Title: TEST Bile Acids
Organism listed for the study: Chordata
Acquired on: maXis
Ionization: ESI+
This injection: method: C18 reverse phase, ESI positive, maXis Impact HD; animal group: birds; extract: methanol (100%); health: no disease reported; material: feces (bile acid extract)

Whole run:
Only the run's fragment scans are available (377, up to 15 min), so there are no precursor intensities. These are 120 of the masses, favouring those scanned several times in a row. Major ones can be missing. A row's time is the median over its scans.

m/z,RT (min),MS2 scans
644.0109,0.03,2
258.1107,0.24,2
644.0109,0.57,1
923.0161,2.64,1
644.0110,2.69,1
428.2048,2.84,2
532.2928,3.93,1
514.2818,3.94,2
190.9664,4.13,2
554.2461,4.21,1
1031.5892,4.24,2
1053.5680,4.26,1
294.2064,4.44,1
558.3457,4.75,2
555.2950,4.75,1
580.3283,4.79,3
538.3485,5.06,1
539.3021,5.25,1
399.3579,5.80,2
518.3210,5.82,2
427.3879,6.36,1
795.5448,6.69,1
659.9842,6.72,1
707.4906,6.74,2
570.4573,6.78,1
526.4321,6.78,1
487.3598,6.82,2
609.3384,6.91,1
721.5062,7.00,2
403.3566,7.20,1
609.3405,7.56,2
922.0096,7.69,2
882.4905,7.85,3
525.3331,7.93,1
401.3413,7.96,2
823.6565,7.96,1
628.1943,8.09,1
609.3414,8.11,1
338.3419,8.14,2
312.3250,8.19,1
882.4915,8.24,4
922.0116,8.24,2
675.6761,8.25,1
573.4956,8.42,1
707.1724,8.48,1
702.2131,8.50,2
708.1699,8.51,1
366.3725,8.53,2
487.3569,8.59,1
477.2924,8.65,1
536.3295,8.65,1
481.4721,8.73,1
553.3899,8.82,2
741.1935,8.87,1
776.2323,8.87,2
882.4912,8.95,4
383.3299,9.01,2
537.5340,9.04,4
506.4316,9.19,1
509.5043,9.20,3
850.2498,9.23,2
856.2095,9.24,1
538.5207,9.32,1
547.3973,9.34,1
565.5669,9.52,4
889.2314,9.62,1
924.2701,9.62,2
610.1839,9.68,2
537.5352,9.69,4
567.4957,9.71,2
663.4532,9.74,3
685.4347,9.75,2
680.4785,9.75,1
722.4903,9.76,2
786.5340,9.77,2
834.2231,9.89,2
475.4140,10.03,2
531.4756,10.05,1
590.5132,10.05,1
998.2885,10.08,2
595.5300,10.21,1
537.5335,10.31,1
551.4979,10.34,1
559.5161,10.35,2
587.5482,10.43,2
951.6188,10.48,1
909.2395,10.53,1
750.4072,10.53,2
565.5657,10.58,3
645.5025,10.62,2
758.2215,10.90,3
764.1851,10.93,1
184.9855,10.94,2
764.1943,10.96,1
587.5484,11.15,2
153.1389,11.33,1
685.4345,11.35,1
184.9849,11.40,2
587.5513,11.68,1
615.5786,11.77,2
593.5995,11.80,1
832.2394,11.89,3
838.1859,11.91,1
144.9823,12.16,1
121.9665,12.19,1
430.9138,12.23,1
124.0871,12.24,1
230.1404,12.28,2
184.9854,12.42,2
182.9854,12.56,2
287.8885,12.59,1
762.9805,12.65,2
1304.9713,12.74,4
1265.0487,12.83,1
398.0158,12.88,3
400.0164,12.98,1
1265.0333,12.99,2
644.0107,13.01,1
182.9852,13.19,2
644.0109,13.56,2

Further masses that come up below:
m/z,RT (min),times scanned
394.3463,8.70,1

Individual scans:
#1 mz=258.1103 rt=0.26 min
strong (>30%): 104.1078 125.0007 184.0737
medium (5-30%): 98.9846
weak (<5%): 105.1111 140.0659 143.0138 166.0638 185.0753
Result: Formula C8H20NO6P, ion [M+H]+. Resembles Glycero-3-phosphocholine (O(CC[N+](C)(C)C)P(=O)([O-])OCC(O)CO) but not peak for peak; possibly an isomer. Compound class: Lipids and lipid-like molecules > Glycerophospholipids.
Peak formulas, by exact mass:
184.0737 = C5H15NO4P+ (loss of C3H6O2)
166.0638 = C5H13NO3P+ (loss of C3H8O3)
125.0007 = C2H6O4P+
104.1078 = C5H14NO+
98.9846 = H4O4P+

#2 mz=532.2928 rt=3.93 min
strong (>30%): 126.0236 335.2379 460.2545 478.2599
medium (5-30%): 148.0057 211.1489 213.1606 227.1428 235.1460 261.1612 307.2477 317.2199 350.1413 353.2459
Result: Ion C26H46NO8S+, likely [M+H]+ of C26H45NO8S; structure open. Estimated probability 0.77. Likely class: Steroids and steroid derivatives.
Possible structures for C26H45NO8S [M+H]+ (probability):
CC(CCC(=O)NCCS(=O)(=O)O)C1CCC2C3C(O)CC4C(O)C(O)CCC4(C)C3CC(O)C12C 0.20
CCC12CCC(O)CC1C(O)C(O)C1C3CCC(C(C)CCC(=O)NCCS(=O)(=O)O)C3C(O)CC12 0.08
CC(CCC(=O)NCCS(=O)(=O)O)C1CCC2C3C(O)C(O)C4CC(O)CCC4(C)C3CC(O)C12C (in silico) 0.03
not listed 0.69
Peak formulas, by exact mass:
335.2379 = C24H31O+
307.2477 = C16H35O5+
227.1428 = C16H19O+
211.1489 = C16H19+
148.0057 = C4H6NO3S+

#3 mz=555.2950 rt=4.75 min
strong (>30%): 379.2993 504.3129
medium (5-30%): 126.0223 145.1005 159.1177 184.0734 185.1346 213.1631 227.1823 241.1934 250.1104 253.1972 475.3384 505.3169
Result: Ion C27H48NaO8S+, likely [M+Na]+ of C27H48O8S; structure open. Estimated probability 0.86. Likely class: Steroids and steroid derivatives. This scan alone may not settle the call.
Peak formulas, by exact mass:
475.3384 = C27H48NaO5+ (loss of SO3)
253.1972 = C14H30NaS+
227.1823 = C14H27S+
213.1631 = C16H21+
159.1177 = C12H15+
145.1005 = C11H13+

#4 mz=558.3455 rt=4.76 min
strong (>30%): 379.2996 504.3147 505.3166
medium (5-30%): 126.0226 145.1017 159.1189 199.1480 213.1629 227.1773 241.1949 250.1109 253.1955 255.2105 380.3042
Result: [M+H]+ of C29H51NO7S; a weak lead is CC(CCCC(C)C1CCC2C3C(O)CC4CC(O)CCC4(C)C3CC(O)C12C)C(=O)NCCS(=O)(=O)O or something close to it. Estimated probability 0.51. Likely class: Steroids and steroid derivatives.
Possible structures for C29H51NO7S [M+H]+ (probability):
CC(CCCC(C)C1CCC2C3C(O)CC4CC(O)CCC4(C)C3CC(O)C12C)C(=O)NCCS(=O)(=O)O 0.27
CC(CCCC(C)C1C(O)CC2C3C(O)CC4CC(O)CCC4(C)C3CCC21C)C(=O)NCCS(=O)(=O)O (in silico) 0.06
CC(CCCC(C)C1CCC2C3C(O)CC4CC(O)CC(O)C4(C)C3CCC12C)C(=O)NCCS(=O)(=O)O 0.05
not listed 0.62
Peak formulas, by exact mass:
504.3147 = C29H46NO4S+ (loss of 3 H2O)
379.2996 = C27H39O+
255.2105 = C19H27+
253.1955 = C19H25+
250.1109 = C10H20NO4S+
241.1949 = C18H25+
213.1629 = C16H21+
199.1480 = C15H19+
145.1017 = C11H13+
126.0226 = C2H8NO3S+

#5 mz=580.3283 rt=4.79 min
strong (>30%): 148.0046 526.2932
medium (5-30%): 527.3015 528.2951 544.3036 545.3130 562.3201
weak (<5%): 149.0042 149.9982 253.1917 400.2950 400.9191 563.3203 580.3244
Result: Comes out with scan 4, and together they fit one molecule, C29H51NO7S, as [M+H]+ there and [M+Na]+ here. So this ion is probably C29H51NNaO7S+.
Peak formulas, by exact mass:
580.3244 = C29H51NNaO7S+ precursor
562.3201 = C29H49NNaO6S+ (loss of H2O)
527.3015 = C26H48NaO7S+ (loss of C3H3N)
149.9982 = C5H5NNaOS+
149.0042 = C6H6NaOS+
148.0046 = C2H7NNaO3S+

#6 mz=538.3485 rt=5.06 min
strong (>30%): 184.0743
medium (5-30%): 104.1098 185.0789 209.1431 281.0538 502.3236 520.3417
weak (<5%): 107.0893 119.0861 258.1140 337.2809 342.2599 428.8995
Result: Ion C26H53NO8P+, likely [M+H]+ of C26H52NO8P; structure open. Estimated probability 0.94. Likely class: Glycerophospholipids.
Peak formulas, by exact mass:
520.3417 = C26H51NO7P+ (loss of H2O)
258.1140 = C15H16NO3+
184.0743 = C5H15NO4P+
119.0861 = C9H11+

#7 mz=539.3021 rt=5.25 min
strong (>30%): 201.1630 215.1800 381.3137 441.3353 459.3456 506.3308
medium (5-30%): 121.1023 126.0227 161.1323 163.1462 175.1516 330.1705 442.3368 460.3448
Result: Ion C27H48NaO7S+, likely [M+Na]+ of C27H48O7S; structure open. Estimated probability 0.82. Likely class: Steroids and steroid derivatives. This scan alone may not settle the call.
Peak formulas, by exact mass:
459.3456 = C27H48NaO4+ (loss of SO3)
441.3353 = C27H46NaO3+ (loss of H2O4S)
381.3137 = C25H42NaO+
215.1800 = C16H23+
201.1630 = C15H21+
175.1516 = C10H23S+
161.1323 = C12H17+

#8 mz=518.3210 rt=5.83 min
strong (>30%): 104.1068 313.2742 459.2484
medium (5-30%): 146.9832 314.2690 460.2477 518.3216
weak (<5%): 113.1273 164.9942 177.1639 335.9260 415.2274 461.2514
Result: C24H50NO7P, [M+Na]+: LPC 16:0 or an isomer (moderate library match).
Peak formulas, by exact mass:
518.3216 = C24H50NNaO7P+ precursor
459.2484 = C21H41NaO7P+ (loss of C3H9N)
313.2742 = C19H37O3+
104.1068 = C5H14NO+

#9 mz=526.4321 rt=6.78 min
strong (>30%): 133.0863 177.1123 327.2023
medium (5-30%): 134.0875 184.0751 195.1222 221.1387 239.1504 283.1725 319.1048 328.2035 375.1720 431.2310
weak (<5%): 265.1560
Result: Ion C27H60NO8+, likely [M+NH4]+ of C27H56O8; structure open. Estimated probability 0.97.
Possible structures for C27H56O8 [M+NH4]+ (probability):
CCCCCCCCCCCCCOCCOCCOCCOCCOCCOCCOCCO 0.17
CCCCCCCCCCCC(C)OCCOCCOCCOCCOCCOCCOCCO (in silico) 0.09
not listed 0.74
Peak formulas, by exact mass:
327.2023 = C14H31O8+
195.1222 = C8H19O5+

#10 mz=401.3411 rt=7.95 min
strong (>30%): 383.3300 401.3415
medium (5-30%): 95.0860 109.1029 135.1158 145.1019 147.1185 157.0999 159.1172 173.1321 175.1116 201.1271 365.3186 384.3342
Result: Ion C27H45O2+, likely [M+H]+ of C27H44O2; structure open. Estimated probability 0.93. Likely class: Steroids and steroid derivatives.
Possible structures for C27H44O2 [M+H]+ (probability):
7-Oxocholesterol, CC(C)CCCC(C)C1CCC2C3C(=O)C=C4CC(O)CCC4(C)C3CCC12C 0.38
CC(C)CCCC(C)C1CCC2C3C(=O)C=C4CCCC(O)C4(C)C3CCC12C 0.10
CC(C)CCCC(C)C1CCC2C3CC=C4CC(O)CC(=O)C4(C)C3CCC12C 0.06
alfacalcidol, C=C1C(=CC=C2CCCC3(C)C2CCC3C(C)CCCC(C)C)CC(O)CC1O 0.05
CC(C)CCCC(C)C1CCC2C3=C(C(=O)CC21C)C1(C)CCC(O)CC1CC3 0.04
not listed 0.37
Peak formulas, by exact mass:
401.3415 = C27H45O2+ precursor
383.3300 = C27H43O+ (loss of H2O)
201.1271 = C14H17O+
175.1116 = C12H15O+
173.1321 = C13H17+
159.1172 = C12H15+
145.1019 = C11H13+
95.0860 = C7H11+

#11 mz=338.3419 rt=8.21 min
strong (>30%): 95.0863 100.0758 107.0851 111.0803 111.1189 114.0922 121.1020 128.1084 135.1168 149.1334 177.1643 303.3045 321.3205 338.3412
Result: Ion C22H44NO+, likely [M+H]+ of C22H43NO; structure open. Estimated probability 0.96. Likely class: Fatty Acyls.
Peak formulas, by exact mass:
338.3412 = C22H44NO+ precursor
303.3045 = C22H39+ (loss of H2O + NH3)
177.1643 = C13H21+
149.1334 = C11H17+
135.1168 = C10H15+
121.1020 = C9H13+
114.0922 = C6H12NO+
111.0803 = C7H11O+
107.0851 = C8H11+
100.0758 = C5H10NO+
95.0863 = C7H11+

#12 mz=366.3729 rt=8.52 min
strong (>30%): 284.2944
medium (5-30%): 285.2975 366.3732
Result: Likely N-cyclohexyloctadecanamide, CCCCCCCCCCCCCCCCCC(=O)NC1CCCCC1 or a close isomer (C24H47NO, [M+H]+). Estimated probability 0.77. Likely class: Fatty Acyls.
Peak formulas, by exact mass:
366.3732 = C24H48NO+ precursor
284.2944 = C18H38NO+ (loss of C6H10)

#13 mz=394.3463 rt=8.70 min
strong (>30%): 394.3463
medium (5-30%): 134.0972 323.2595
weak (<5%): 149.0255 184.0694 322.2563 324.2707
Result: [M+H]+ of C28H43N; best candidate, uncertain: DODPA, CC(C)(C)CC(C)(C)c1ccc(Nc2ccc(C(C)(C)CC(C)(C)C)cc2)cc1. Estimated probability 0.68. Likely class: Benzene and substituted derivatives.
Possible structures for C28H43N [M+H]+ (probability):
DODPA, CC(C)(C)CC(C)(C)c1ccc(Nc2ccc(C(C)(C)CC(C)(C)C)cc2)cc1 0.68
CCCCCC(C)(C)c1ccc(Nc2ccc(C(C)(C)CCCCC)cc2)cc1 0.12
CCC(C)(C)C(C)(C)c1ccc(Nc2ccc(C(C)(C)C(C)(C)CC)cc2)cc1 0.04
not listed 0.16
Peak formulas, by exact mass:
394.3463 = C28H44N+ precursor
323.2595 = C23H33N+•
134.0972 = C9H12N+

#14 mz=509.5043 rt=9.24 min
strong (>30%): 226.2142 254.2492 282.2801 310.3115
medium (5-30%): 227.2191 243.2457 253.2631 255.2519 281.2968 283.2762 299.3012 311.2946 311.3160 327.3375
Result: Ion C32H65N2O2+, likely [M+H]+ of C32H64N2O2; structure open. Estimated probability 0.93. Likely class: Fatty Acyls.
Possible structures for C32H64N2O2 [M+H]+ (probability):
N-[2-(tetradecanoylamino)ethyl]hexadecanamide, CCCCCCCCCCCCCCCC(=O)NCCNC(=O)CCCCCCCCCCCCC 0.50
not listed 0.50
Peak formulas, by exact mass:
327.3375 = C20H43N2O+
311.2946 = C20H39O2+
310.3115 = C20H40NO+
282.2801 = C18H36NO+
281.2968 = C18H37N2+
254.2492 = C16H32NO+
253.2631 = C16H33N2+

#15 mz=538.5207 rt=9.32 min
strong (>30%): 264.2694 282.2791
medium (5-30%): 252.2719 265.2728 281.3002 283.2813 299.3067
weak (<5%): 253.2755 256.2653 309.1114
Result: ceramide; Cer 18:1;O2/16:0; C34H67NO3; [M+H]+.
Peak formulas, by exact mass:
282.2791 = C18H36NO+
264.2694 = C18H34N+

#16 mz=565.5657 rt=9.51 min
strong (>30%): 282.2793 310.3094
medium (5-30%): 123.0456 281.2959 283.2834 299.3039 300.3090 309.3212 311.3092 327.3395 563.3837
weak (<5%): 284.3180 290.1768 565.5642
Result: Likely N-[2-(hexadecanoylamino)ethyl]octadecanamide, CCCCCCCCCCCCCCCCCC(=O)NCCNC(=O)CCCCCCCCCCCCCCC or a close isomer (C36H72N2O2, [M+H]+). Estimated probability 0.73. Likely class: Fatty Acyls.
Peak formulas, by exact mass:
565.5642 = C36H73N2O2+ precursor
310.3094 = C20H40NO+
282.2793 = C18H36NO+
281.2959 = C18H37N2+

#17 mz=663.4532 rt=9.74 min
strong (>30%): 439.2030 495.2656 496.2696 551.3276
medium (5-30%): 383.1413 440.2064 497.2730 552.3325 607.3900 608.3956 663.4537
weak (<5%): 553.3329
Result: Neutral formula C42H63O4P ([M+H]+); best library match Tris(2,4-di-tert-butylphenyl)phosphate, SMILES c1(OP(=O)(Oc2ccc(C(C)(C)C)cc2C(C)(C)C)Oc2ccc(C(C)(C)C)cc2C(C)(C)C)ccc(C(C)(C)C)cc1C(C)(C)C.
Peak formulas, by exact mass:
663.4537 = C42H64O4P+ precursor
607.3900 = C38H56O4P+ (loss of C4H8)
551.3276 = C34H48O4P+
495.2656 = C30H40O4P+
439.2030 = C26H32O4P+
383.1413 = C22H24O4P+

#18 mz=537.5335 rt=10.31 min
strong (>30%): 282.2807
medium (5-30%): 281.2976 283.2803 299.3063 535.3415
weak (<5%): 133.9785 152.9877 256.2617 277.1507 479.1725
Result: [M+H]+ of C34H68N2O2; a weak lead is N-[2-(hexadecanoylamino)ethyl]hexadecanamide, CCCCCCCCCCCCCCCC(=O)NCCNC(=O)CCCCCCCCCCCCCCC or something close to it. This scan alone may not settle the call. Estimated probability 0.62.
Peak formulas, by exact mass:
299.3063 = C18H39N2O+
282.2807 = C18H36NO+

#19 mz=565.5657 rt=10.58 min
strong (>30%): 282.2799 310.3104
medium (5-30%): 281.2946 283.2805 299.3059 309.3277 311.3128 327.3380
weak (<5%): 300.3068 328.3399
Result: Likely N-[2-(hexadecanoylamino)ethyl]octadecanamide, CCCCCCCCCCCCCCCCCC(=O)NCCNC(=O)CCCCCCCCCCCCCCC or a close isomer (C36H72N2O2, [M+H]+). Estimated probability 0.73.
Peak formulas, by exact mass:
327.3380 = C20H43N2O+
310.3104 = C20H40NO+
309.3277 = C20H41N2+
299.3059 = C18H39N2O+
282.2799 = C18H36NO+
281.2946 = C18H37N2+

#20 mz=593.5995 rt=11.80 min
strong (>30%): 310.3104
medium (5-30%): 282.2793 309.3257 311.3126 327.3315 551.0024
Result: Likely CCCCCCCCCCCCCCCCCC(=O)NCCNC(=O)CCCCCCCCCCCCCCCCC or a close isomer (C38H76N2O2, [M+H]+). Estimated probability 0.75. Likely class: Fatty Acyls.
Peak formulas, by exact mass:
310.3104 = C20H40NO+
309.3257 = C20H41N2+
282.2793 = C18H36NO+

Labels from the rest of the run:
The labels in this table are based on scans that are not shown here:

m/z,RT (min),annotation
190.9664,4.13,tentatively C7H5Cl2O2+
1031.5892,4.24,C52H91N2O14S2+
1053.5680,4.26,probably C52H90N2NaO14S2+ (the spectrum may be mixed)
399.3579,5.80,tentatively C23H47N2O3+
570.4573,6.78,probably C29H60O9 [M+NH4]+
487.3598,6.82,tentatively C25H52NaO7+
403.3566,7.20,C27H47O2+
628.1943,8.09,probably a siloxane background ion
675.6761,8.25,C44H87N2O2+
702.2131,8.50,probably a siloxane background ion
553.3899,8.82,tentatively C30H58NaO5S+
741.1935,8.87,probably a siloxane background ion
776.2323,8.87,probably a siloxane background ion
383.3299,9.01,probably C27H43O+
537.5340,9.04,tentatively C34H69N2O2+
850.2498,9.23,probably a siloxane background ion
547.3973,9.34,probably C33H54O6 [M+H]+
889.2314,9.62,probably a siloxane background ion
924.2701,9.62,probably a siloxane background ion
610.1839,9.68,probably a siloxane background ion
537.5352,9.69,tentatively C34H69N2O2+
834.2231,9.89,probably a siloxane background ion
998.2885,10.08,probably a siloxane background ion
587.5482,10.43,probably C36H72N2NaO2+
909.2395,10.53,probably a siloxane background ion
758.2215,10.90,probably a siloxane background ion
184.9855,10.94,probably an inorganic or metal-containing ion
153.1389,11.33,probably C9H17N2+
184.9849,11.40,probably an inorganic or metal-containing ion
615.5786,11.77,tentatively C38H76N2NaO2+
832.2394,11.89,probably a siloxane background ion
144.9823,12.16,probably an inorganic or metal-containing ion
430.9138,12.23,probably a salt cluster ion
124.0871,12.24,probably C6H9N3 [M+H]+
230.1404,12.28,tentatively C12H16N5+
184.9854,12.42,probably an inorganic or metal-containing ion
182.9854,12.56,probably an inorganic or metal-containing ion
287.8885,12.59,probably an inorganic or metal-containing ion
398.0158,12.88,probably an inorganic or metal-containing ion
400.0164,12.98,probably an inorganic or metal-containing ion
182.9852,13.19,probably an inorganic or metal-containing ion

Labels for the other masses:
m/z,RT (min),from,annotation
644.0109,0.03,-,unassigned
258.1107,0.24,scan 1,"tentatively Glycero-3-phosphocholine or an isomer, C8H20NO6P [M+H]+"
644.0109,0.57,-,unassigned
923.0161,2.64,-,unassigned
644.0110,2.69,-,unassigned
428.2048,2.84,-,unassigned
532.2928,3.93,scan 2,probably C26H45NO8S [M+H]+
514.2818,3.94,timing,probably [M+H-H2O]+ of the molecule that gives 532.2928 (C26H45NO8S)
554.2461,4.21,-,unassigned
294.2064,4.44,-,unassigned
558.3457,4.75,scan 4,"tentatively CC(CCCC(C)C1CCC2C3C(O)CC4CC(O)CCC4(C)C3CC(O)C12C)C(=O)NCCS(=O)(=O)O or an isomer, C29H51NO7S [M+H]+"
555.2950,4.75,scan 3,probably C27H48O8S [M+Na]+
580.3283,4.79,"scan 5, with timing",probably [M+Na]+ of the molecule that gives 558.3457 (C29H51NO7S)
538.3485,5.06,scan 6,probably C26H52NO8P [M+H]+
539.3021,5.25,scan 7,probably C27H48O7S [M+Na]+
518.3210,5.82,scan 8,"tentatively LPC 16:0 or an isomer, C24H50NO7P [M+Na]+"
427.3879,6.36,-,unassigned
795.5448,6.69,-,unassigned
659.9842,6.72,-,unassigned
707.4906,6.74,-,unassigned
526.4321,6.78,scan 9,probably C27H56O8 [M+NH4]+
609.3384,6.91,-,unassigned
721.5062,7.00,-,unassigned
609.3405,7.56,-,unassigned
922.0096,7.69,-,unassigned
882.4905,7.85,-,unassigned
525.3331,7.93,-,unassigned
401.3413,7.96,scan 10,probably C27H44O2 [M+H]+
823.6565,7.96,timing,probably [2M+Na]+ of the molecule that gives 401.3413 (C27H44O2)
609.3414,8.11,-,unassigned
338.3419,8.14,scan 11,probably C22H43NO [M+H]+
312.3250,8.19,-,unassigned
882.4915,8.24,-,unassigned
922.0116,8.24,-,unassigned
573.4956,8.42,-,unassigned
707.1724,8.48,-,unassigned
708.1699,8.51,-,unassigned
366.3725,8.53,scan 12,"likely N-cyclohexyloctadecanamide or an isomer, C24H47NO [M+H]+, usually a lab contaminant"
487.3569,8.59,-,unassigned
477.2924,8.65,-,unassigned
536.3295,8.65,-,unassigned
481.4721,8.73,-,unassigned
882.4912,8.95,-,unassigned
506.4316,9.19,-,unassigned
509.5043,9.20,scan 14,probably C32H64N2O2 [M+H]+
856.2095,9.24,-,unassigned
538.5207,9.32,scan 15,"Cer 18:1;O2/16:0, C34H67NO3 [M+H]+"
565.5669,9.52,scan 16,"likely N-[2-(hexadecanoylamino)ethyl]octadecanamide or an isomer, C36H72N2O2 [M+H]+, usually a lab contaminant"
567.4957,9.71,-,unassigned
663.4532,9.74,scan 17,"putatively Tris(2,4-di-tert-butylphenyl)phosphate, C42H63O4P [M+H]+, usually a lab contaminant"
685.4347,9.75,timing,"probably [M+Na]+ of the molecule that gives 663.4532 (putatively Tris(2,4-di-tert-butylphenyl)phosphate), usually a lab contaminant"
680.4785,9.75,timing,"probably [M+NH4]+ of the molecule that gives 663.4532 (putatively Tris(2,4-di-tert-butylphenyl)phosphate), usually a lab contaminant"
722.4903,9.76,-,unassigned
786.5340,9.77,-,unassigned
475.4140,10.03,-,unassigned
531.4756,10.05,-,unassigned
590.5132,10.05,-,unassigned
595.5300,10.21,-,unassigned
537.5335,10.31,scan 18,"tentatively N-[2-(hexadecanoylamino)ethyl]hexadecanamide or an isomer, C34H68N2O2 [M+H]+, usually a lab contaminant"
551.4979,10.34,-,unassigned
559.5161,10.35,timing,"probably [M+Na]+ of the molecule that gives 537.5335 (tentatively N-[2-(hexadecanoylamino)ethyl]hexadecanamide or an isomer), usually a lab contaminant"
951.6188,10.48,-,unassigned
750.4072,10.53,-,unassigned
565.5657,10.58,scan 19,"likely N-[2-(hexadecanoylamino)ethyl]octadecanamide or an isomer, C36H72N2O2 [M+H]+, usually a lab contaminant"
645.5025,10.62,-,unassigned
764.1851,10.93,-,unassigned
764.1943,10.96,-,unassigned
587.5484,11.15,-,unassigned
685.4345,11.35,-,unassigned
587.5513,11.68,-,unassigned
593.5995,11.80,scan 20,"likely CCCCCCCCCCCCCCCCCC(=O)NCCNC(=O)CCCCCCCCCCCCCCCCC or an isomer, C38H76N2O2 [M+H]+, usually a lab contaminant"
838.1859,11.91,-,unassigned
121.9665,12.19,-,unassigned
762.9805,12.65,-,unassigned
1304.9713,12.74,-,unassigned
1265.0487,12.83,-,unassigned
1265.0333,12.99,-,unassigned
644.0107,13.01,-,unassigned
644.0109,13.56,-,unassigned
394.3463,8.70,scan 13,"tentatively DODPA, C28H43N [M+H]+, usually a lab contaminant"

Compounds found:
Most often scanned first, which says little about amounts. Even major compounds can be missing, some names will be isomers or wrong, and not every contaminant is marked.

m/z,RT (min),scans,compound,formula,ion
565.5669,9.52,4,"likely N-[2-(hexadecanoylamino)ethyl]octadecanamide or an isomer, usually a lab contaminant",C36H72N2O2,[M+H]+
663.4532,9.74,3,"putatively Tris(2,4-di-tert-butylphenyl)phosphate, usually a lab contaminant",C42H63O4P,[M+H]+
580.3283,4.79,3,tentatively CC(CCCC(C)C1CCC2C3C(O)CC4CC(O)CCC4(C)C3CC(O)C12C)C(=O)NCCS(=O)(=O)O or an isomer,C29H51NO7S,probably [M+Na]+
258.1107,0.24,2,tentatively Glycero-3-phosphocholine or an isomer,C8H20NO6P,[M+H]+
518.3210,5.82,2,tentatively LPC 16:0 or an isomer,C24H50NO7P,[M+Na]+
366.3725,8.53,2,"likely N-cyclohexyloctadecanamide or an isomer, usually a lab contaminant",C24H47NO,[M+H]+
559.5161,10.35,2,"tentatively N-[2-(hexadecanoylamino)ethyl]hexadecanamide or an isomer, usually a lab contaminant",C34H68N2O2,probably [M+Na]+
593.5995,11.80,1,"likely CCCCCCCCCCCCCCCCCC(=O)NCCNC(=O)CCCCCCCCCCCCCCCCC or an isomer, usually a lab contaminant",C38H76N2O2,[M+H]+
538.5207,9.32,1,Cer 18:1;O2/16:0,C34H67NO3,[M+H]+
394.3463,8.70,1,"tentatively DODPA, usually a lab contaminant",C28H43N,[M+H]+